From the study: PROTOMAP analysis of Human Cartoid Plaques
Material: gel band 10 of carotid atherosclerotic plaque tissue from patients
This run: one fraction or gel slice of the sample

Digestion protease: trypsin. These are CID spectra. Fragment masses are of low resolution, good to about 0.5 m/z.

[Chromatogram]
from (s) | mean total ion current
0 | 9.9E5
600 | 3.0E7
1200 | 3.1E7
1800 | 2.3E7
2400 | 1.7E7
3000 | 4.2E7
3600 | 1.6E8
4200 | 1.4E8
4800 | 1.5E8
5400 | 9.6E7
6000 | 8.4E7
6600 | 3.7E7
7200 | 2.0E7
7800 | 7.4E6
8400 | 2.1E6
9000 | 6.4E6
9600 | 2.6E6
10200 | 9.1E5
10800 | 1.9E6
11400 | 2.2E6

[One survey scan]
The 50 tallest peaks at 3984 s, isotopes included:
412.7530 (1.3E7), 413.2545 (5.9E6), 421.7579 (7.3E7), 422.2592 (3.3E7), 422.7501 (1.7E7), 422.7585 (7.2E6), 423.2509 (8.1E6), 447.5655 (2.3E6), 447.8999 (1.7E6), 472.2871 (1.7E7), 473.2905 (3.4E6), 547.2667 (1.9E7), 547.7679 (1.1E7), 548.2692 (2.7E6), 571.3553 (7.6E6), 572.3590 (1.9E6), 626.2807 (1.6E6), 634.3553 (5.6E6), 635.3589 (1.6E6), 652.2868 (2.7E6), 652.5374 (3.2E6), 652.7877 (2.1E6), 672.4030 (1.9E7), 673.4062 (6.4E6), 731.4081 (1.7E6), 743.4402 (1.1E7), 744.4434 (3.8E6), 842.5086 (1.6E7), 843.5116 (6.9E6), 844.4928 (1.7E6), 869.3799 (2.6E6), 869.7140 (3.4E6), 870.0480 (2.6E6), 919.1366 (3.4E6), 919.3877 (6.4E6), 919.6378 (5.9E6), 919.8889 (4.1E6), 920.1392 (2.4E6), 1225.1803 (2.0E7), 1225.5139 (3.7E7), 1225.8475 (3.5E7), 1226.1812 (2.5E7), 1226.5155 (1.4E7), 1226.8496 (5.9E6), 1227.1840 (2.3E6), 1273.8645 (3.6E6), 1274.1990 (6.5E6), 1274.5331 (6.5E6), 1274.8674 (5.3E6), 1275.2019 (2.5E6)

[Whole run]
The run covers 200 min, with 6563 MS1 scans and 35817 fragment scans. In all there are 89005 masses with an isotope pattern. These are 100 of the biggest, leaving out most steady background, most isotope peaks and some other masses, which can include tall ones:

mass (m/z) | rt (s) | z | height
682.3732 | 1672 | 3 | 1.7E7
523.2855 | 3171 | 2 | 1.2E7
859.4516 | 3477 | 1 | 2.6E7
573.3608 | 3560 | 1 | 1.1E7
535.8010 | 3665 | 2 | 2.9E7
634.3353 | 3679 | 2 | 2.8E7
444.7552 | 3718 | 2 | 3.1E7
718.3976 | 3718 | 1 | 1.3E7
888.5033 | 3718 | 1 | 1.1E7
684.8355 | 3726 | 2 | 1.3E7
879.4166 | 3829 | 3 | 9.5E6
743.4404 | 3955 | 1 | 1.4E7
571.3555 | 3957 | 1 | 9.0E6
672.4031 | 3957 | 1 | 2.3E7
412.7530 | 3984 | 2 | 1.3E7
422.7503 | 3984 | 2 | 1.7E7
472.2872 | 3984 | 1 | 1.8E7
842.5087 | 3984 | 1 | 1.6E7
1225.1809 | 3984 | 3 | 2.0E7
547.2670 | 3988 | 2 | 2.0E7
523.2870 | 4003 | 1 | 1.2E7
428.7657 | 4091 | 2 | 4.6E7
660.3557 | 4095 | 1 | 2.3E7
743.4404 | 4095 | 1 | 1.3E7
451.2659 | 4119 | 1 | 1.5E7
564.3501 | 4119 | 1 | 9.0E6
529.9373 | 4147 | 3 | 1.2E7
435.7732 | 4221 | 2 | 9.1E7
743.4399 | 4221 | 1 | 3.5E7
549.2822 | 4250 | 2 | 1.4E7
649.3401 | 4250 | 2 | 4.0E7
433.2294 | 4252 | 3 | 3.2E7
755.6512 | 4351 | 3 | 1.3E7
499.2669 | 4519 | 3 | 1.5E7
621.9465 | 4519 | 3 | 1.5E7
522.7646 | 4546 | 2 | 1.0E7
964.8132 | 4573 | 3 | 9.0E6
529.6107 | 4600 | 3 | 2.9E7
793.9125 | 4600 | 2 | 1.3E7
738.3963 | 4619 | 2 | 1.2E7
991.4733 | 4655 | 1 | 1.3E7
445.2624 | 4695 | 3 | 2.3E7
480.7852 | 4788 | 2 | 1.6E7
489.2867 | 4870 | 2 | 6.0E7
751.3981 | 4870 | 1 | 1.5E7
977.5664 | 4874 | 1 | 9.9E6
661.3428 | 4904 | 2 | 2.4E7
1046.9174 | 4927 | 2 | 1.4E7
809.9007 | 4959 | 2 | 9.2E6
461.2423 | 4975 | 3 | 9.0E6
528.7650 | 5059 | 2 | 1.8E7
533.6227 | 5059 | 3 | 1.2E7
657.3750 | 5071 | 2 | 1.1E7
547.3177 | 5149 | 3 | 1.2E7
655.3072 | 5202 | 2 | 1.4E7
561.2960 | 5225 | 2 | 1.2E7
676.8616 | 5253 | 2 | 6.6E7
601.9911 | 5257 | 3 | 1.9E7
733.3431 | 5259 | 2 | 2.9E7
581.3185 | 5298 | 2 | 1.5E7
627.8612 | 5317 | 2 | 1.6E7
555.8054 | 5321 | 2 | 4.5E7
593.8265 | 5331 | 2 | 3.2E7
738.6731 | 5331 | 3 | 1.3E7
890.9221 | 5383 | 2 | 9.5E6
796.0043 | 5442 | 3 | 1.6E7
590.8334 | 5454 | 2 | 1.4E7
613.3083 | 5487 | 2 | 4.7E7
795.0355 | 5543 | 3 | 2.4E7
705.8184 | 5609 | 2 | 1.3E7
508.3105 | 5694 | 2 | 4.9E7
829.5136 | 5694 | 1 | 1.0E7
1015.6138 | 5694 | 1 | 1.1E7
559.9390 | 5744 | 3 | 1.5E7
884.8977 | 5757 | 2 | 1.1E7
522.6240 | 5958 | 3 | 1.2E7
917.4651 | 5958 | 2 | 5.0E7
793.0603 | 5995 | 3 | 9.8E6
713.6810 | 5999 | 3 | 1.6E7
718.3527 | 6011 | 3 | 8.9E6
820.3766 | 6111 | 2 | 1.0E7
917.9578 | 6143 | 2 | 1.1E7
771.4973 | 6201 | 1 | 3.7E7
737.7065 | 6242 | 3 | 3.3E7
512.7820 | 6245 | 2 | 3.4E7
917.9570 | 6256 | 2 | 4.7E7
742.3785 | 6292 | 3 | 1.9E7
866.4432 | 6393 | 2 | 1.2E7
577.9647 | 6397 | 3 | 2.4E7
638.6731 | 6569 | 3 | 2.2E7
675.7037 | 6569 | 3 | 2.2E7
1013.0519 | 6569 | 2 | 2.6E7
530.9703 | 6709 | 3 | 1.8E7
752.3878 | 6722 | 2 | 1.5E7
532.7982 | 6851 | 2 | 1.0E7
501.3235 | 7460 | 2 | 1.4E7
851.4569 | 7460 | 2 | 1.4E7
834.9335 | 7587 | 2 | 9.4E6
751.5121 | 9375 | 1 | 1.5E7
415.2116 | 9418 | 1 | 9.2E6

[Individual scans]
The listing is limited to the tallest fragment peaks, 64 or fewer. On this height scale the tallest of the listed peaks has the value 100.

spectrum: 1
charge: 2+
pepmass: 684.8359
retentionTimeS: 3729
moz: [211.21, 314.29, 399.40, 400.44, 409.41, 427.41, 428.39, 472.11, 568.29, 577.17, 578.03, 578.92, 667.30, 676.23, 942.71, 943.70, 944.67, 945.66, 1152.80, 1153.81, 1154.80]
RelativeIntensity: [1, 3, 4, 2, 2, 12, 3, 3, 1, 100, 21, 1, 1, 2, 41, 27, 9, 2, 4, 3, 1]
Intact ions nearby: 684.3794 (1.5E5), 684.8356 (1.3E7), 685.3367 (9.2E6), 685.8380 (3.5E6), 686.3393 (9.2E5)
Peptide: SEPIPESNDGPVK
Estimated probability: 90%
Explained peaks:
* 400.44 = y4+
* 942.71 = y9+
* 472.11 = y9++
* 1152.80 = y11+
* 577.17 = y11++
* 314.29 = b3+
* 427.41 = b4+
* 409.41 = b4-H2O+
* 399.40 = a4+
* 428.39 = b4+ isotope
* 943.70 = y9+ isotope
* 1153.81 = y11+ isotope

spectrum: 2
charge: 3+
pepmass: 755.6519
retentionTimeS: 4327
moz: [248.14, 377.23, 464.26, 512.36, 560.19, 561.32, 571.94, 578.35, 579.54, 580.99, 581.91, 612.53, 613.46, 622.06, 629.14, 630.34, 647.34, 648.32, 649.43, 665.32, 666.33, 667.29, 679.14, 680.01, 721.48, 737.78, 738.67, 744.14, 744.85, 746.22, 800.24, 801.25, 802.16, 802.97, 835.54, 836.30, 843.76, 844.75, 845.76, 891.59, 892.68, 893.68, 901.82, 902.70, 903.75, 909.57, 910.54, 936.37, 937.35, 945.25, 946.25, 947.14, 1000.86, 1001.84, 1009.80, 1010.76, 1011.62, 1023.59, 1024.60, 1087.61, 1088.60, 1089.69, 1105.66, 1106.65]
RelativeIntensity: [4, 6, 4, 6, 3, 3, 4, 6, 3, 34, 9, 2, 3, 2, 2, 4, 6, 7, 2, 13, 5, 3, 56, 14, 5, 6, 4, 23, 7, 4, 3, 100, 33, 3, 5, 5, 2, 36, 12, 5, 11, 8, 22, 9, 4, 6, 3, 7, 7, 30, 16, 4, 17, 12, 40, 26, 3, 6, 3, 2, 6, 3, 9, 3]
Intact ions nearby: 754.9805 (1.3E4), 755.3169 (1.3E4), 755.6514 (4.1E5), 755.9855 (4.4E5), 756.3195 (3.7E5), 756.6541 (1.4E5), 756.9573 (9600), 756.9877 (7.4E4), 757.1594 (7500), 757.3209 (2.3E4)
Peptide: SC[Carbamidomethyl]ESNSPFPVHPGTAEC[Carbamidomethyl]C[Carbamidomethyl]TK
Estimated probability: 99%
Explained peaks:
* 1023.59 = y9+
* 580.99 = y10++
* 679.14 = y12++
* 801.25 = y14++
* 844.75 = y15++
* 901.82 = y16++
* 945.25 = y17++
* 377.23 = b3+
* 464.26 = b4+
* 578.35 = b5+
* 665.32 = b6+
* 1105.66 = b10+
* 892.68 = y16-H2O++
* 560.19 = b5-H2O+
* 744.14 = b7-H2O+ or y13-NH3++
* 1009.80 = y18++ or b18++
* 579.54 = b5+ isotope
* 666.33 = b6+ isotope
* 1024.60 = y9+ isotope
* 1106.65 = b10+ isotope

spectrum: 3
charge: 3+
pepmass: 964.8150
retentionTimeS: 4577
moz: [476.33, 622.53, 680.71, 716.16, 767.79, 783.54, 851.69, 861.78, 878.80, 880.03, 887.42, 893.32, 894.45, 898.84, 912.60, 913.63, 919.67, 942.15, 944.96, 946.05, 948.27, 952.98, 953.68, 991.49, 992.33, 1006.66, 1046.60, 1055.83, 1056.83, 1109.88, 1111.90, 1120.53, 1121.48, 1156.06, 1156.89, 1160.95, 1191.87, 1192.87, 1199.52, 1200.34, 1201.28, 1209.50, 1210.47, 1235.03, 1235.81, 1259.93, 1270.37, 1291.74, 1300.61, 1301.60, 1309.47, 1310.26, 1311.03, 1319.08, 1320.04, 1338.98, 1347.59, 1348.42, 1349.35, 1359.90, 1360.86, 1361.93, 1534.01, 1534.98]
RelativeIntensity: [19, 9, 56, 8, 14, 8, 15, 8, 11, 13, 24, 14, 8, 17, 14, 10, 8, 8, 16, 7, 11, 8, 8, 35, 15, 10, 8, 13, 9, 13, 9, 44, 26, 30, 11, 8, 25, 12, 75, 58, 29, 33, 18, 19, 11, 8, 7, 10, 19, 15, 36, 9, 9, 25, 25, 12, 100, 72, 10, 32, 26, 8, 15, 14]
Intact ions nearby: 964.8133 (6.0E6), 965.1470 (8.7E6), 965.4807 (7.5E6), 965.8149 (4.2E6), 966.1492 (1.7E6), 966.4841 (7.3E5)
Peptide: AQGPAASAEEPKPVEAPAANSDQTVTVKE
Estimated probability: 99%
Explained peaks:
* 476.33 = y4+
* 919.67 = y8+
* 1006.66 = y9+
* 1191.87 = y11+
* 1359.90 = y13+
* 680.71 = y13++
* 716.16 = y14++
* 991.49 = y19++
* 1055.83 = y20++
* 1156.06 = y22++
* 1199.52 = y23++
* 1235.03 = y24++
* 1270.37 = y25++
* 1319.08 = y26++
* 1347.59 = y27++
* 898.84 = y27+++
* 783.54 = b9+
* 912.60 = b10+
* 1534.01 = b16+
* 767.79 = b16++
* 851.69 = b18++
* 887.42 = b19++
* 1209.50 = b25++
* 1259.93 = b26++
* 1309.47 = b27++
* 1120.53 = y21++ or y10+
* 913.63 = b10+ isotope
* 1192.87 = y11+ isotope
* 1360.86 = y13+ isotope
* 1534.98 = b16+ isotope

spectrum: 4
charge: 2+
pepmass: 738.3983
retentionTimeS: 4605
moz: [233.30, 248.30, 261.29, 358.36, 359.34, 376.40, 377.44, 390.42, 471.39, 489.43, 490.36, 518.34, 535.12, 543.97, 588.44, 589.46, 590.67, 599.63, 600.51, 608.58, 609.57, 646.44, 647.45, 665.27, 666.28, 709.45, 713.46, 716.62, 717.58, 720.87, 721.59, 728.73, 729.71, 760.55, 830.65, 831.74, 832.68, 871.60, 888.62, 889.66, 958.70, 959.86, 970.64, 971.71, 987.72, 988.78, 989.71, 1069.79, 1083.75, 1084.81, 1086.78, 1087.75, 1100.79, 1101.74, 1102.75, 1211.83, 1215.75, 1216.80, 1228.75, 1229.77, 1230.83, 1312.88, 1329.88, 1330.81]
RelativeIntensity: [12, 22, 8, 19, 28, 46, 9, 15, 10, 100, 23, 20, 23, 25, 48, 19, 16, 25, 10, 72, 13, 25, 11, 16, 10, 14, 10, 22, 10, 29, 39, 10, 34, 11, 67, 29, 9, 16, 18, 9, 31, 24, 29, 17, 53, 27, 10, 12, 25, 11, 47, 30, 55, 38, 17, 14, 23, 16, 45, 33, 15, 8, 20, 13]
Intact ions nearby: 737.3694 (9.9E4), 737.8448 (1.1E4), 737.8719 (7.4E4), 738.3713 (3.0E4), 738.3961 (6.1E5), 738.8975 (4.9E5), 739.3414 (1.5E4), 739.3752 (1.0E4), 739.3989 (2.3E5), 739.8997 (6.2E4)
Peptide: FLEQQNQVLQTK
Estimated probability: 99%
Explained peaks:
* 248.30 = y2+
* 376.40 = y3+
* 489.43 = y4+
* 588.44 = y5+
* 716.62 = y6+
* 830.65 = y7+
* 958.70 = y8+
* 1086.78 = y9+
* 543.97 = y9++
* 1215.75 = y10+
* 608.58 = y10++
* 665.27 = y11++
* 261.29 = b2+
* 390.42 = b3+
* 518.34 = b4+
* 646.44 = b5+
* 760.55 = b6+
* 888.62 = b7+
* 987.72 = b8+
* 1100.79 = b9+
* 1228.75 = b10+
* 1329.88 = b11+
* 358.36 = y3-H2O+
* 871.60 = b7-NH3+
* 970.64 = b8-NH3+
* 1083.75 = b9-NH3+
* 1211.83 = b10-NH3+
* 1312.88 = b11-NH3+
* 233.30 = a2+
* 729.71 = p-H2O++
* 377.44 = y3+ isotope
* 490.36 = y4+ isotope
* 589.46 = y5+ isotope
* 647.45 = b5+ isotope
* 717.58 = y6+ isotope
* 831.74 = y7+ isotope
* 889.66 = b7+ isotope
* 959.86 = y8+ isotope
* 971.71 = b8-NH3+ isotope
* 988.78 = b8+ isotope
* 1084.81 = b9-NH3+ isotope
* 1087.75 = y9+ isotope
* 1101.74 = b9+ isotope
* 1216.80 = y10+ isotope
* 1229.77 = b10+ isotope
* 1330.81 = b11+ isotope

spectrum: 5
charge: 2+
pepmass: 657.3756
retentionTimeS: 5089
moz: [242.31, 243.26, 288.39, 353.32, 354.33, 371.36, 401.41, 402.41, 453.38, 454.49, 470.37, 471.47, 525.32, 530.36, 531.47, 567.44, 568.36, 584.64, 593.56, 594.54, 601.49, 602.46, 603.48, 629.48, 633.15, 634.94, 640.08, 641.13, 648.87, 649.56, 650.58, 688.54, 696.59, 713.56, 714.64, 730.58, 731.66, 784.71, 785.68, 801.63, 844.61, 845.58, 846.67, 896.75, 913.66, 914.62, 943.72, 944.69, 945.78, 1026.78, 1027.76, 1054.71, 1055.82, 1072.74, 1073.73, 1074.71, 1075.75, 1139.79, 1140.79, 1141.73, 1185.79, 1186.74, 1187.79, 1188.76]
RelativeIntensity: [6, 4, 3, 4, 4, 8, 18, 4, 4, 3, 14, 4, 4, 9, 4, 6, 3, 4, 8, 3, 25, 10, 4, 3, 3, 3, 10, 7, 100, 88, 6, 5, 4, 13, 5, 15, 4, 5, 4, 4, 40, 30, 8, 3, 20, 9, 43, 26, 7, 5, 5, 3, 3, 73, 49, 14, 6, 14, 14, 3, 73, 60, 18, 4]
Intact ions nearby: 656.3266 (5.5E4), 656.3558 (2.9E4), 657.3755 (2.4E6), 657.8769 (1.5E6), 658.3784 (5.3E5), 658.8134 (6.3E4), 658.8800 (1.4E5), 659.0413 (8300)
Peptide: KLEVNEAELLR
Estimated probability: 99%
Explained peaks:
* 288.39 = y2+
* 401.41 = y3+
* 530.36 = y4+
* 601.49 = y5+
* 730.58 = y6+
* 844.61 = y7+
* 943.72 = y8+
* 1072.74 = y9+
* 1185.79 = y10+
* 593.56 = y10++
* 242.31 = b2+
* 371.36 = b3+
* 470.37 = b4+
* 713.56 = b6+
* 913.66 = b8+
* 1026.78 = b9+
* 1139.79 = b10+
* 1054.71 = y9-H2O+
* 353.32 = b3-H2O+
* 453.38 = b4-NH3+
* 567.44 = b5-NH3+
* 696.59 = b6-NH3+
* 648.87 = p-H2O++
* 402.41 = y3+ isotope
* 471.47 = b4+ isotope
* 531.47 = y4+ isotope
* 568.36 = b5-NH3+ isotope
* 602.46 = y5+ isotope
* 714.64 = b6+ isotope
* 731.66 = y6+ isotope
* 914.62 = b8+ isotope
* 944.69 = y8+ isotope
* 1055.82 = y9-H2O+ isotope
* 1073.73 = y9+ isotope
* 1186.74 = y10+ isotope

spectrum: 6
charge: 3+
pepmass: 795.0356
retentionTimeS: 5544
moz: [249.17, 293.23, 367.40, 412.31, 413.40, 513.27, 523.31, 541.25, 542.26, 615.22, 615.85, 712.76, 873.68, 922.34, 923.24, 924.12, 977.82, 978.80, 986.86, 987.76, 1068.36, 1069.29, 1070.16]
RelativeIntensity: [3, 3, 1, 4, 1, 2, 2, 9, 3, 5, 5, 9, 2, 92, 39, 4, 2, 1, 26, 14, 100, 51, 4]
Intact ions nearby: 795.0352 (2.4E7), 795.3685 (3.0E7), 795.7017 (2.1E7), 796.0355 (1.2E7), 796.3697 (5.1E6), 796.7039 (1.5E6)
Peptide: TFYEPGEEITYSC[Carbamidomethyl]KPGYVSR
Estimated probability: 60%
Explained peaks:
* 922.34 = y16++
* 615.22 = y16+++
* 986.86 = y17++
* 1068.36 = y18++
* 712.76 = y18+++
* 249.17 = b2+
* 412.31 = b3+
* 541.25 = b4+
* 513.27 = a4+
* 413.40 = b3+ isotope
* 542.26 = b4+ isotope

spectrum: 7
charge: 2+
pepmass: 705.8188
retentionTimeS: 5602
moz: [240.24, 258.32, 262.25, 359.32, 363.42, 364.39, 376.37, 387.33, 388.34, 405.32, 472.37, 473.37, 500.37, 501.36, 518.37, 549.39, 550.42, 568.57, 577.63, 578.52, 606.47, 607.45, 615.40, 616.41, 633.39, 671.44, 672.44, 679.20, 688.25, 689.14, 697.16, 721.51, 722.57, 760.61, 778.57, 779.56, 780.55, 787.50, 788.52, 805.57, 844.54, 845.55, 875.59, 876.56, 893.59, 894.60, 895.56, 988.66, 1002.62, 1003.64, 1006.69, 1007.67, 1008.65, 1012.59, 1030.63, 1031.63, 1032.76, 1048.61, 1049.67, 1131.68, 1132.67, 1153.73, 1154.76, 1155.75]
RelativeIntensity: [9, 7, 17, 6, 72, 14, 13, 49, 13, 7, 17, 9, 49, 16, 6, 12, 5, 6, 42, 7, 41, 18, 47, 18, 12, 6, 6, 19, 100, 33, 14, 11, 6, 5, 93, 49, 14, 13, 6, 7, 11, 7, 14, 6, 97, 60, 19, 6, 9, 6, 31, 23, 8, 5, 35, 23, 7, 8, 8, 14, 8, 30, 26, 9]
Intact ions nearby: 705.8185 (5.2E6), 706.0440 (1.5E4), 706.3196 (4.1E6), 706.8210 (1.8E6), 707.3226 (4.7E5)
Peptide: EQFLDGDGWTSR
Estimated probability: 99%
Explained peaks:
* 262.25 = y2+
* 363.42 = y3+
* 549.39 = y4+
* 606.47 = y5+
* 721.51 = y6+
* 778.57 = y7+
* 893.59 = y8+
* 1006.69 = y9+
* 1153.73 = y10+
* 577.63 = y10++
* 258.32 = b2+
* 405.32 = b3+
* 518.37 = b4+
* 633.39 = b5+
* 805.57 = b7+
* 1048.61 = b9+
* 760.61 = y7-H2O+
* 875.59 = y8-H2O+
* 988.66 = y9-H2O+
* 568.57 = y10-H2O++
* 240.24 = b2-H2O+
* 387.33 = b3-H2O+
* 500.37 = b4-H2O+
* 615.40 = b5-H2O+
* 672.44 = b6-H2O+
* 787.50 = b7-H2O+
* 844.54 = b8-H2O+
* 1030.63 = b9-H2O+
* 1131.68 = b10-H2O+
* 697.16 = p-H2O++
* 364.39 = y3+ isotope
* 550.42 = y4+ isotope
* 607.45 = y5+ isotope
* 722.57 = y6+ isotope
* 779.56 = y7+ isotope
* 894.60 = y8+ isotope
* 1007.67 = y9+ isotope
* 1154.76 = y10+ isotope

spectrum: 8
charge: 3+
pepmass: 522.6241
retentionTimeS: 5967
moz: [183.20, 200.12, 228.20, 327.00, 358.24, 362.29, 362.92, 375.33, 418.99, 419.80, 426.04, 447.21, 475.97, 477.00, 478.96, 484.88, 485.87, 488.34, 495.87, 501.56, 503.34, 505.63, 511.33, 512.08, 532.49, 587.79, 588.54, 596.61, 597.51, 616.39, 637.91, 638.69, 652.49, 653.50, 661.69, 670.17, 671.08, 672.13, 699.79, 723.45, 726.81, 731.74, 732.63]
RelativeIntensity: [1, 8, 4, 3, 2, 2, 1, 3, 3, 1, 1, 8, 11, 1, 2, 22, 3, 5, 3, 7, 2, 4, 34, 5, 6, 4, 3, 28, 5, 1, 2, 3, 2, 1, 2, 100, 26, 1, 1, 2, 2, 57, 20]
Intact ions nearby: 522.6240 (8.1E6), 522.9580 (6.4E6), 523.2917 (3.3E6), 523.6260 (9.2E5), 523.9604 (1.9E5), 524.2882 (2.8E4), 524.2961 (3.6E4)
Peptide: NLM[Oxidation]QLNLAHNILR
Estimated probability: 99%
Explained peaks:
* 418.99 = y7++
* 475.97 = y8++
* 532.49 = y9++
* 596.61 = y10++
* 670.17 = y11++
* 484.88 = y12+++
* 228.20 = b2+
* 375.33 = b3+
* 358.24 = b3-NH3+
* 200.12 = a2+

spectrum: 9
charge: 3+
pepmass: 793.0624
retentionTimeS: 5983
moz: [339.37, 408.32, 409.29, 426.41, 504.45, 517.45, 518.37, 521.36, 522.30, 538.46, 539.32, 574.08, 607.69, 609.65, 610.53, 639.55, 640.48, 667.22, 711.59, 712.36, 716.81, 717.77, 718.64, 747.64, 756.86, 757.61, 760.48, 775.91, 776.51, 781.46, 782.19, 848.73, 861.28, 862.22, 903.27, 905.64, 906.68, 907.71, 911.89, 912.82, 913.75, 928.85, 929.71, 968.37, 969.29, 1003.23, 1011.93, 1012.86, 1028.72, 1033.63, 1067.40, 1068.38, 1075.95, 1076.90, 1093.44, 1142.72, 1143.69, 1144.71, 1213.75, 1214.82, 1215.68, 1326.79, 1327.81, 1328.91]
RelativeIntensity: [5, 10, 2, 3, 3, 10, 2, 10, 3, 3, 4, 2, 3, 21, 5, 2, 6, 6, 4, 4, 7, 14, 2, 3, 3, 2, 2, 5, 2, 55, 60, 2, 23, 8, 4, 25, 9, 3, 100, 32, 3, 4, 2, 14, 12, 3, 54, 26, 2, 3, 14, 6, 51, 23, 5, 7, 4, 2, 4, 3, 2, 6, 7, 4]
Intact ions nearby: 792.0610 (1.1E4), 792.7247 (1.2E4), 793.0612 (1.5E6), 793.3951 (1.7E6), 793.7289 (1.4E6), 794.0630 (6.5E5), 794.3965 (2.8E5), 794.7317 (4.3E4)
Peptide: QVQSLTC[Carbamidomethyl]EVDALKGTNESLER
Estimated probability: 99%
Explained peaks:
* 504.45 = y4+
* 905.64 = y8+
* 1033.63 = y9+
* 517.45 = y9++
* 574.08 = y10++
* 609.65 = y11++
* 521.36 = y14+++
* 861.28 = y15++
* 911.89 = y16++
* 968.37 = y17++
* 1011.93 = y18++
* 1075.95 = y19++
* 717.77 = y19+++
* 539.32 = b5-NH3+
* 906.68 = y8+ isotope

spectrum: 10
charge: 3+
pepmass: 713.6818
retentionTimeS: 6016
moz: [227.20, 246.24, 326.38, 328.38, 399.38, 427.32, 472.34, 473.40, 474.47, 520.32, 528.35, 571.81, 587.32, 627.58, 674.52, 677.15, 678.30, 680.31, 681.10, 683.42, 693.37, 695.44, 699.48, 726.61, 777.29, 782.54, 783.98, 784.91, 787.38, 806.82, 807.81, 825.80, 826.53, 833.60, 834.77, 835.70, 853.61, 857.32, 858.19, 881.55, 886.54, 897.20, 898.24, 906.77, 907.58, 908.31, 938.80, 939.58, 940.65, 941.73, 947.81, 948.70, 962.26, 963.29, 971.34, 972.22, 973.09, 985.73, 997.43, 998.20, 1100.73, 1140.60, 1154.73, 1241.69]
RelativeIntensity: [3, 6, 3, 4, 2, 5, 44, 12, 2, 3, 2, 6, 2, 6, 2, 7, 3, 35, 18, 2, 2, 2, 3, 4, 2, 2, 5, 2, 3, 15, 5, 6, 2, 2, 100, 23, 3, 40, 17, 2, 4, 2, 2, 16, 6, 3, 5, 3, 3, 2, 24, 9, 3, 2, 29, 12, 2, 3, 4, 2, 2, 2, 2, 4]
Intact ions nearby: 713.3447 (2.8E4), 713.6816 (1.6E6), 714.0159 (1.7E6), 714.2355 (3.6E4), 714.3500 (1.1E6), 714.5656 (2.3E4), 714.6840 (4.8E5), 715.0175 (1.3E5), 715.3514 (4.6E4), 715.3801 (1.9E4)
Peptide: TPEVTC[Carbamidomethyl]VVVDVSHEDPEVK
Estimated probability: 99%
Explained peaks:
* 246.24 = y2+
* 472.34 = y4+
* 587.32 = y5+
* 853.61 = y7+
* 940.65 = y8+
* 520.32 = y9++
* 627.58 = y11++
* 677.15 = y12++
* 726.61 = y13++
* 806.82 = y14++
* 857.32 = y15++
* 906.77 = y16++
* 971.34 = y17++
* 680.31 = y18+++
* 328.38 = b3+
* 528.35 = b5+
* 787.38 = b7+
* 886.54 = b8+
* 985.73 = b9+
* 1100.73 = b10+
* 834.77 = b15++
* 947.81 = b17++
* 473.40 = y4+ isotope
* 941.73 = y8+ isotope

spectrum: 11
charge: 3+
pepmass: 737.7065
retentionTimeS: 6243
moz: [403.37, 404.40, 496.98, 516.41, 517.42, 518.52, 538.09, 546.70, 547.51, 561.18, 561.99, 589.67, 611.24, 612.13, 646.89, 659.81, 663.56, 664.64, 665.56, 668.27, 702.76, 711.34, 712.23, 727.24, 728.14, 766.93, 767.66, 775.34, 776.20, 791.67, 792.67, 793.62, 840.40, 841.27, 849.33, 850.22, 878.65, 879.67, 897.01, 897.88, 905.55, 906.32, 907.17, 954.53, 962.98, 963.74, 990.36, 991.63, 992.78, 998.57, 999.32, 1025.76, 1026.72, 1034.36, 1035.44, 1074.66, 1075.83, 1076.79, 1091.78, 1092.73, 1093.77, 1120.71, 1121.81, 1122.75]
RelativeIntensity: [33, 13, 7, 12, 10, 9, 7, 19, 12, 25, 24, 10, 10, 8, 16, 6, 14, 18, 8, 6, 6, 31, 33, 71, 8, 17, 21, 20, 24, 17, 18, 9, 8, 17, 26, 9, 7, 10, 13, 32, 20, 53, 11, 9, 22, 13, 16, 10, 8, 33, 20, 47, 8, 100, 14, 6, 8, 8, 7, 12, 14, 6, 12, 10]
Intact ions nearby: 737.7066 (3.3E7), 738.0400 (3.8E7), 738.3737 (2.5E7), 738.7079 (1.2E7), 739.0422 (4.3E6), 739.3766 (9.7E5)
Peptide: LGEHNIDVLEGNEQFINAAK
Estimated probability: 90%
Explained peaks:
* 403.37 = y4+
* 516.41 = y5+
* 663.56 = y6+
* 791.67 = y7+
* 1034.36 = y9+
* 1091.78 = y10+
* 546.70 = y10++
* 611.24 = y11++
* 664.64 = b6+
* 878.65 = b8+
* 991.63 = b9+
* 1120.71 = b10+
* 561.18 = b10++
* 589.67 = b11++
* 711.34 = b13++
* 775.34 = b14++
* 1074.66 = y10-NH3+
* 665.56 = b6+ isotope
* 1035.44 = y9+ isotope

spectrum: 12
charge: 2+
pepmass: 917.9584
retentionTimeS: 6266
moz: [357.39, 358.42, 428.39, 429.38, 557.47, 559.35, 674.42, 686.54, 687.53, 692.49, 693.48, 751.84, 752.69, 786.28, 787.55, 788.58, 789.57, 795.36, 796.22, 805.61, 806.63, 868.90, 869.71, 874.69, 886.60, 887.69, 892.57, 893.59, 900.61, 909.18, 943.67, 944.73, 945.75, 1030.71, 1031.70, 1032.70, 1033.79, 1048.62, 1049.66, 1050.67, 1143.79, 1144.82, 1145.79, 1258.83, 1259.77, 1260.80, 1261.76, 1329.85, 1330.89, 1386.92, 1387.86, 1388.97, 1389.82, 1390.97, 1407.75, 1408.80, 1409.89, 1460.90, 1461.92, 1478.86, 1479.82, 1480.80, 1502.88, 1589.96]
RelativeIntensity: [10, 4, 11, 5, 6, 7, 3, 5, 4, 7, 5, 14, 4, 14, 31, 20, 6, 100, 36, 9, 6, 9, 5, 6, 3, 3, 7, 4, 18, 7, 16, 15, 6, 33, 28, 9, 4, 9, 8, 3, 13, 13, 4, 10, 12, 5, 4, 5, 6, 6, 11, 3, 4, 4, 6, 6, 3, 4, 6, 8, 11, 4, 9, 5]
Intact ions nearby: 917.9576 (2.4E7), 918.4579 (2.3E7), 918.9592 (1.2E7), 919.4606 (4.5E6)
Peptide: VFSN[Deamidated]GADLSGVTEEAPLK
Estimated probability: 90%
Explained peaks:
* 357.39 = y3+
* 428.39 = y4+
* 557.47 = y5+
* 686.54 = y6+
* 787.55 = y7+
* 886.60 = y8+
* 943.67 = y9+
* 1030.71 = y10+
* 1143.79 = y11+
* 1258.83 = y12+
* 1329.85 = y13+
* 1386.92 = y14+
* 751.84 = y15++
* 795.36 = y16++
* 868.90 = y17++
* 692.49 = b7+
* 805.61 = b8+
* 892.57 = b9+
* 1048.62 = b11+
* 1407.75 = b14+
* 1478.86 = b15+
* 786.28 = y16-H2O++
* 559.35 = b6-H2O+
* 674.42 = b7-H2O+
* 1389.82 = b14-H2O+
* 1460.90 = b15-H2O+
* 1461.92 = b15-NH3+
* 909.18 = p-H2O++
* 806.63 = b8+ isotope
* 893.59 = b9+ isotope
* 1049.66 = b11+ isotope
* 1390.97 = b14-H2O+ isotope
* 1408.80 = b14+ isotope

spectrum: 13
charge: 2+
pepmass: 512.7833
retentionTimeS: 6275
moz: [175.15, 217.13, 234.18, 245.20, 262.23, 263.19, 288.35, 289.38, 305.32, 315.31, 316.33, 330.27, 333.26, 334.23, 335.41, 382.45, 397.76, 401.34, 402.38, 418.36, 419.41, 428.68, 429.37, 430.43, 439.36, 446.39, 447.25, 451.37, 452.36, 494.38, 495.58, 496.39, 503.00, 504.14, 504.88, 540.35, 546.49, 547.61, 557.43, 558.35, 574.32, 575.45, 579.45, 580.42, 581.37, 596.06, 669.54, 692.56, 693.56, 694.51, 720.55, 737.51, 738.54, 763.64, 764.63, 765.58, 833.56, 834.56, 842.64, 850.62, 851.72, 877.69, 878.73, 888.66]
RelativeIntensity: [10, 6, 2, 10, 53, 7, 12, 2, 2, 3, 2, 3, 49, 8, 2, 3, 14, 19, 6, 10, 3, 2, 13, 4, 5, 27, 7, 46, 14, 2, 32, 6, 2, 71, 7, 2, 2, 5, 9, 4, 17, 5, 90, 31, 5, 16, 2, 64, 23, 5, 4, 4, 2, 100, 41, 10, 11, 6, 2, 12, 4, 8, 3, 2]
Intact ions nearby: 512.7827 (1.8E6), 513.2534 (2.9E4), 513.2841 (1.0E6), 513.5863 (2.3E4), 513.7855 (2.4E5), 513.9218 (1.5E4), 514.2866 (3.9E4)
Peptide: FNALQYLR
Estimated probability: 99%
Explained peaks:
* 175.15 = y1+
* 288.35 = y2+
* 451.37 = y3+
* 579.45 = y4+
* 692.56 = y5+
* 763.64 = y6+
* 382.45 = y6++
* 877.69 = y7+
* 439.36 = y7++
* 262.23 = b2+
* 333.26 = b3+
* 446.39 = b4+
* 574.32 = b5+
* 737.51 = b6+
* 850.62 = b7+
* 245.20 = b2-NH3+
* 315.31 = b3-H2O+
* 429.37 = b4-NH3+
* 557.43 = b5-NH3+
* 833.56 = b7-NH3+
* 234.18 = a2+
* 305.32 = a3+
* 418.36 = a4+
* 504.14 = p-H2O++
* 430.43 = b4-NH3+ isotope
* 447.25 = b4+ isotope
* 452.36 = y3+ isotope
* 558.35 = b5-NH3+ isotope
* 575.45 = b5+ isotope
* 580.42 = y4+ isotope
* 693.56 = y5+ isotope
* 738.54 = b6+ isotope
* 764.63 = y6+ isotope
* 834.56 = b7-NH3+ isotope
* 851.72 = b7+ isotope
* 878.73 = y7+ isotope

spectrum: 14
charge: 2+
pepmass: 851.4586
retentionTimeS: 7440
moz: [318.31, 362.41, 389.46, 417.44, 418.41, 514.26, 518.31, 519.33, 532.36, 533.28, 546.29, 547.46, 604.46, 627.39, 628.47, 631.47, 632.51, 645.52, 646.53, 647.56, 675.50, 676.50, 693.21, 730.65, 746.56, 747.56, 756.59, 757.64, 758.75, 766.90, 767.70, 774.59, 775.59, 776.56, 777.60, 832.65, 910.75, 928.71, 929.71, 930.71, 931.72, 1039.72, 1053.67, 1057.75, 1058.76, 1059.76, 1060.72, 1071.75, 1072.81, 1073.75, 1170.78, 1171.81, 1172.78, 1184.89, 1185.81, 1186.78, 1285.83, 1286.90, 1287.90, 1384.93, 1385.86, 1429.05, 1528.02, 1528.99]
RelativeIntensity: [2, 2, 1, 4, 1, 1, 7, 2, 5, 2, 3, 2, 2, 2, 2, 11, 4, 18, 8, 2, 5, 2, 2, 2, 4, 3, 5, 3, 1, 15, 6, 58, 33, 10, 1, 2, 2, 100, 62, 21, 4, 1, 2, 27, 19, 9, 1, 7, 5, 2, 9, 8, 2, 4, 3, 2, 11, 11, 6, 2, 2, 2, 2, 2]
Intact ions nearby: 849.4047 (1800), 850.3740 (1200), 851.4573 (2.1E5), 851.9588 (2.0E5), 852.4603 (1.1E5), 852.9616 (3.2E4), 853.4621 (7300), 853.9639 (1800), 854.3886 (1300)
Peptide: AVFVDLEPTVIDEVR
Estimated probability: 99%
Explained peaks:
* 518.31 = y4+
* 631.47 = y5+
* 730.65 = y6+
* 928.71 = y8+
* 1057.75 = y9+
* 1170.78 = y10+
* 1285.83 = y11+
* 1384.93 = y12+
* 693.21 = y12++
* 766.90 = y13++
* 318.31 = b3+
* 417.44 = b4+
* 532.36 = b5+
* 645.52 = b6+
* 774.59 = b7+
* 1071.75 = b10+
* 1184.89 = b11+
* 1528.02 = b14+
* 1039.72 = y9-H2O+
* 627.39 = b6-H2O+
* 756.59 = b7-H2O+
* 1053.67 = b10-H2O+
* 746.56 = a7+
* 519.33 = y4+ isotope
* 533.28 = b5+ isotope
* 632.51 = y5+ isotope
* 646.53 = b6+ isotope
* 775.59 = b7+ isotope
* 929.71 = y8+ isotope
* 1058.76 = y9+ isotope
* 1072.81 = b10+ isotope
* 1171.81 = y10+ isotope
* 1185.81 = b11+ isotope
* 1286.90 = y11+ isotope
* 1385.86 = y12+ isotope
* 1528.99 = b14+ isotope

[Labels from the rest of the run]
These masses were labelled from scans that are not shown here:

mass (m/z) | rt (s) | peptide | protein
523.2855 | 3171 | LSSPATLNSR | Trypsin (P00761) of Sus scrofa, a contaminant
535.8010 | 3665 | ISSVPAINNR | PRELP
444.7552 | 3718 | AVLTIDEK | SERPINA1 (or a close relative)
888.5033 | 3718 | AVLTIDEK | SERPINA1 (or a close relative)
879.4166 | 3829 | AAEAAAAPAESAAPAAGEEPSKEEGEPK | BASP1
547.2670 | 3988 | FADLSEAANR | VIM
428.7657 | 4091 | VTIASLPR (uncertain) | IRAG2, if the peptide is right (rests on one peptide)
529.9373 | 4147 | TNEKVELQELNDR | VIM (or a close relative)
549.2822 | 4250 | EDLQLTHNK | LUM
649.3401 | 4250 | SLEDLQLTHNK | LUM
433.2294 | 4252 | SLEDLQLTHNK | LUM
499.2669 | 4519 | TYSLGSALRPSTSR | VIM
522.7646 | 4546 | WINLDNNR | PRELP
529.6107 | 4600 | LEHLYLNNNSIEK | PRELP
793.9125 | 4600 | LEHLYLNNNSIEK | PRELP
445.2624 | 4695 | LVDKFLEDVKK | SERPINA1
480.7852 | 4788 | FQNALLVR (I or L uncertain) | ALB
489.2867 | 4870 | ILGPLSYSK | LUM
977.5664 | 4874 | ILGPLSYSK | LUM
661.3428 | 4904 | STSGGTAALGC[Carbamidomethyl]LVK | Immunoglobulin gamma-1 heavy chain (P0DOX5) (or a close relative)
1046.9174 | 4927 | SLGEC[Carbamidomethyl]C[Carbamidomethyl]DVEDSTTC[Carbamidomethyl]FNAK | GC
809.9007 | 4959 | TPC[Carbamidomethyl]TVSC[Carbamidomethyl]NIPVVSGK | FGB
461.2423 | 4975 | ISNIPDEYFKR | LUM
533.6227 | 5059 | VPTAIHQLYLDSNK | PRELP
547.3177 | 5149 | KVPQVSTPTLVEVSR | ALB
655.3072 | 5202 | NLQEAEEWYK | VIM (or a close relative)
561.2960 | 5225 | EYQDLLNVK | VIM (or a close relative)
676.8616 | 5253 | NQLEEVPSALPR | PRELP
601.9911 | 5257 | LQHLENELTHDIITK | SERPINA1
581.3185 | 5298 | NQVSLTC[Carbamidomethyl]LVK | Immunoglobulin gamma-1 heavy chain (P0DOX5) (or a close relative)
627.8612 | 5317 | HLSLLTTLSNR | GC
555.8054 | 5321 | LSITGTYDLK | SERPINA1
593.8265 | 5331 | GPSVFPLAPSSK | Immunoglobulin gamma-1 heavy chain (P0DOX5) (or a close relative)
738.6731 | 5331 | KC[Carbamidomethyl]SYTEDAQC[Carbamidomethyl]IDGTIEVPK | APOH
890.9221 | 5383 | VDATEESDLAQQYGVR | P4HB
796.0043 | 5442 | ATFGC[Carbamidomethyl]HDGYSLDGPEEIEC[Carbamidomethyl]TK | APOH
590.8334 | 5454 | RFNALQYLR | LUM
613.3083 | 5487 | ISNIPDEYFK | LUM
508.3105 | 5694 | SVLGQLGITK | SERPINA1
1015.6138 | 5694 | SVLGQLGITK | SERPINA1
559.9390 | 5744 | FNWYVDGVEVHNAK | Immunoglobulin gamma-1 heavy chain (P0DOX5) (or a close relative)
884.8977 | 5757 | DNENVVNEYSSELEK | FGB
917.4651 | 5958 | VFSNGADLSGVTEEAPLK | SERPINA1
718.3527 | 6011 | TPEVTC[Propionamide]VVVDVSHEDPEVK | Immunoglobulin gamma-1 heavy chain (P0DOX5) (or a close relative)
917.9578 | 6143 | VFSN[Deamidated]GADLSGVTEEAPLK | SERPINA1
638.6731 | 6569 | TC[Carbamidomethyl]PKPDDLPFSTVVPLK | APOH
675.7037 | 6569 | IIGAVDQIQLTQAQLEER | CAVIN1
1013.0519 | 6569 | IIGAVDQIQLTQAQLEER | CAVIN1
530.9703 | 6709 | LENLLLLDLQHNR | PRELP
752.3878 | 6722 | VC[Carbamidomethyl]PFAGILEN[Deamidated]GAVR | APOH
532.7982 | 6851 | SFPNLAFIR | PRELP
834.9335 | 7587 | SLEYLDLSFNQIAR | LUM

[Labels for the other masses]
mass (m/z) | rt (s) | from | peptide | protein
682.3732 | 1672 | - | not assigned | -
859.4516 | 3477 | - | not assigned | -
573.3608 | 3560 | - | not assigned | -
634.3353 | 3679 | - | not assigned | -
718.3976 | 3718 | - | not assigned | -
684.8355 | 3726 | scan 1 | SEPIPESNDGPVK | PDIA3
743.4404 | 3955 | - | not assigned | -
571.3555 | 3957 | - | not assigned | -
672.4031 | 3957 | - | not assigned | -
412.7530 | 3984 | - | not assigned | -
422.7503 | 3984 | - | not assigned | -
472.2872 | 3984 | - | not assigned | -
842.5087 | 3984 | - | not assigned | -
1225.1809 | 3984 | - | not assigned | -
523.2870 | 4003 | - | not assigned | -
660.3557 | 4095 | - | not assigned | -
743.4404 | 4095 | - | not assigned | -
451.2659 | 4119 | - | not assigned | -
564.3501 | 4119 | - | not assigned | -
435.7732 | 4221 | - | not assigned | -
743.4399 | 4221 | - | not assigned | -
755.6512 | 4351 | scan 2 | SC[Carbamidomethyl]ESNSPFPVHPGTAEC[Carbamidomethyl]C[Carbamidomethyl]TK | GC
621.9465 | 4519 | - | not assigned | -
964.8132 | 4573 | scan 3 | AQGPAASAEEPKPVEAPAANSDQTVTVKE | BASP1
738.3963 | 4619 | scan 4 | FLEQQNQVLQTK | KRT1 (or a close relative), a contaminant
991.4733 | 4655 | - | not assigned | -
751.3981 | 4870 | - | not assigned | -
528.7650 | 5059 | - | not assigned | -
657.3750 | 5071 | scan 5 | KLEVNEAELLR | CAVIN1
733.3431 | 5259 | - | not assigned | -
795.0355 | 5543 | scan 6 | TFYEPGEEITYSC[Carbamidomethyl]KPGYVSR (uncertain) | APOH, if the peptide is right
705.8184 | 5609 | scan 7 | EQFLDGDGWTSR | CALR
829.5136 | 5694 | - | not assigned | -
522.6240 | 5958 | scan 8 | NLM[Oxidation]QLNLAHNILR | PRELP
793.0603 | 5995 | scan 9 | QVQSLTC[Carbamidomethyl]EVDALKGTNESLER | VIM
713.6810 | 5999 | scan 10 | TPEVTC[Carbamidomethyl]VVVDVSHEDPEVK | Immunoglobulin gamma-1 heavy chain (P0DOX5) (or a close relative)
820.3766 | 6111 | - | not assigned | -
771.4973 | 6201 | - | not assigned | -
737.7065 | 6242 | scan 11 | LGEHNIDVLEGNEQFINAAK | Trypsin (P00761) of Sus scrofa, a contaminant
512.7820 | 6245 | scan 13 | FNALQYLR | LUM
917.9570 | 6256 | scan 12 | VFSN[Deamidated]GADLSGVTEEAPLK | SERPINA1
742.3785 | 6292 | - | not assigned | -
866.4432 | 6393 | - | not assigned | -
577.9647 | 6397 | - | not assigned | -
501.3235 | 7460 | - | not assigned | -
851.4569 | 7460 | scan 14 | AVFVDLEPTVIDEVR | TUBA1A (or a close relative)
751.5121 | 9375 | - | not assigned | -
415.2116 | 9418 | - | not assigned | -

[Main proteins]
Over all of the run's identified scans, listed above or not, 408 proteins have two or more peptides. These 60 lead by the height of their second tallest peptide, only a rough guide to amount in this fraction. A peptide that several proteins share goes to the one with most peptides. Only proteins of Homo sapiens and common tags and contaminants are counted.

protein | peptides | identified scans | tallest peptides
Alpha-1-antitrypsin (SERPINA1, P01009) | 67 | 599 | 5.0E7 4.9E7 4.5E7
Lumican (LUM, P51884) | 35 | 325 | 6.0E7 4.7E7 4.0E7
Trypsin (P00761, Sus scrofa), a common contaminant | 16 | 131 | 7.3E7 3.3E7 1.2E7
Prolargin (PRELP, P51888) | 51 | 345 | 6.6E7 2.9E7 2.9E7
Immunoglobulin gamma-1 heavy chain (P0DOX5) | 25 | 149 | 3.2E7 2.4E7 1.6E7
Beta-2-glycoprotein 1 (APOH, P02749) | 38 | 251 | 2.4E7 2.2E7 1.6E7
Vimentin (VIM, P08670) | 63 | 338 | 2.0E7 1.8E7 1.5E7
Vitamin D-binding protein (GC, P02774) | 48 | 267 | 1.6E7 1.4E7 1.3E7
Albumin (ALB, P02768) | 61 | 872 | 1.6E7 1.2E7 1.2E7
Caveolae-associated protein 1 (CAVIN1, Q6NZI2) | 30 | 209 | 2.6E7 1.1E7 7.0E6
Fibrinogen beta chain (FGB, P02675) | 35 | 212 | 1.1E7 9.2E6 5.7E6
Brain acid soluble protein 1 (BASP1, P80723) | 14 | 104 | 9.5E6 9.0E6 5.5E6
Protein disulfide-isomerase A3 (PDIA3, P30101) | 44 | 229 | 1.3E7 8.5E6 7.2E6
Calreticulin (CALR, P27797) | 23 | 108 | 1.3E7 8.2E6 6.1E6
EGF-containing fibulin-like extracellular matrix protein 1 (EFEMP1, Q12805) | 25 | 156 | 8.4E6 7.9E6 5.7E6
Vitronectin (VTN, P04004) | 13 | 45 | 8.1E6 7.7E6 1.5E6
Keratin, type II cytoskeletal 1 (KRT1, P04264), a common contaminant | 42 | 230 | 1.2E7 7.5E6 4.1E6
Tubulin alpha-1A chain (TUBA1A, Q71U36) (or a close relative) | 24 | 122 | 1.4E7 6.3E6 6.3E6
Protein disulfide-isomerase (P4HB, P07237) | 42 | 206 | 9.5E6 6.1E6 4.9E6
Adenylyl cyclase-associated protein 1 (CAP1, Q01518) | 24 | 87 | 5.9E6 5.5E6 4.6E6
Collagen alpha-3(VI) chain (COL6A3, P12111) | 56 | 212 | 5.4E6 4.7E6 4.6E6
Immunoglobulin heavy constant alpha 1 (IGHA1, P01876) | 11 | 88 | 5.9E6 4.7E6 4.6E6
Keratin, type I cytoskeletal 10 (KRT10, P13645), a common contaminant | 38 | 174 | 6.6E6 4.4E6 4.4E6
Antithrombin-III (SERPINC1, P01008) | 30 | 146 | 6.0E6 4.2E6 2.7E6
Clusterin (CLU, P10909) | 15 | 34 | 4.2E6 2.6E6 1.2E6
Versican core protein (VCAN, P13611) | 13 | 36 | 2.5E6 2.5E6 1.6E6
Pyruvate kinase PKM (PKM, P14618) | 27 | 87 | 2.4E6 2.4E6 1.9E6
ATP synthase F(1) complex subunit alpha, mitochondrial (ATP5F1A, P25705) | 22 | 62 | 2.8E6 2.4E6 2.4E6
Immunoglobulin heavy constant gamma 2 (IGHG2, P01859) | 4 | 28 | 7.8E6 2.2E6 8.5E5
Fibrinogen alpha chain (FGA, P02671) | 22 | 75 | 2.5E6 2.1E6 1.4E6
Actin, cytoplasmic 2 (ACTG1, P63261) | 16 | 38 | 2.0E6 1.8E6 8.3E5
T-complex protein 1 subunit beta (CCT2, P78371) | 22 | 68 | 3.8E6 1.7E6 1.3E6
T-complex protein 1 subunit delta (CCT4, P50991) | 23 | 56 | 2.0E6 1.6E6 1.1E6
Alpha-2-HS-glycoprotein (AHSG, P02765) | 7 | 52 | 1.9E6 1.6E6 9.7E5
Kininogen-1 (KNG1, P01042) | 22 | 48 | 2.1E6 1.6E6 1.6E6
Biglycan (BGN, P21810) | 12 | 41 | 2.6E6 1.6E6 9.1E5
Drebrin-like protein (DBNL, Q9UJU6) | 11 | 30 | 2.0E6 1.5E6 6.6E5
Tubulin beta chain (TUBB, P07437) | 24 | 112 | 1.3E6 1.3E6 1.2E6
Annexin A11 (ANXA11, P50995) | 20 | 56 | 1.5E6 1.3E6 1.2E6
Fibromodulin (FMOD, Q06828) | 9 | 24 | 3.1E6 1.3E6 9.4E5
Keratin, type I cytoskeletal 9 (KRT9, P35527), a common contaminant | 20 | 56 | 2.2E6 1.2E6 1.2E6
Keratin, type II cytoskeletal 6A (KRT6A, P02538), a common contaminant | 20 | 44 | 1.4E6 1.2E6 8.3E5
UV excision repair protein RAD23 homolog B (RAD23B, P54727) | 16 | 41 | 1.8E6 1.2E6 9.7E5
Fibulin-5 (FBLN5, Q9UBX5) | 9 | 38 | 2.9E6 1.1E6 9.1E5
Angiotensinogen (AGT, P01019) | 11 | 25 | 1.6E6 1.1E6 6.0E5
Immunoglobulin alpha-2 heavy chain (P0DOX2) | 6 | 21 | 3.0E6 1.1E6 2.3E5
Actin, aortic smooth muscle (ACTA2, P62736) (or a close relative) | 6 | 18 | 1.6E6 1.1E6 6.4E5
Properdin (CFP, P27918) | 8 | 26 | 1.2E6 1.0E6 7.4E5
Dihydropyrimidinase-related protein 2 (DPYSL2, Q16555) | 16 | 28 | 1.1E6 9.7E5 7.3E5
Golgi reassembly-stacking protein 2 (GORASP2, Q9H8Y8) | 7 | 16 | 1.1E6 9.7E5 7.0E5
Fibronectin (FN1, P02751) | 32 | 72 | 1.1E6 9.5E5 9.3E5
Aldehyde dehydrogenase, mitochondrial (ALDH2, P05091) | 23 | 61 | 9.6E5 9.2E5 7.6E5
Nucleosome assembly protein 1-like 4 (NAP1L4, Q99733) | 9 | 21 | 1.2E6 8.8E5 7.5E5
Vinculin (VCL, P18206) | 22 | 41 | 9.2E5 8.7E5 7.1E5
Keratin, type II cytoskeletal 2 epidermal (KRT2, P35908), a common contaminant | 23 | 73 | 1.5E6 8.5E5 7.1E5
Serotransferrin (TF, P02787) | 27 | 46 | 1.5E6 7.8E5 7.7E5
Tubulin beta-4B chain (TUBB4B, P68371) | 4 | 23 | 2.1E6 7.8E5 5.1E5
Y-box-binding protein 3 (YBX3, P16989) | 9 | 19 | 8.9E5 7.7E5 6.0E5
Alpha-1-antichymotrypsin (SERPINA3, P01011) | 13 | 34 | 7.2E5 7.2E5 6.4E5
Leiomodin-1 (LMOD1, P29536) | 13 | 22 | 9.5E5 6.6E5 5.1E5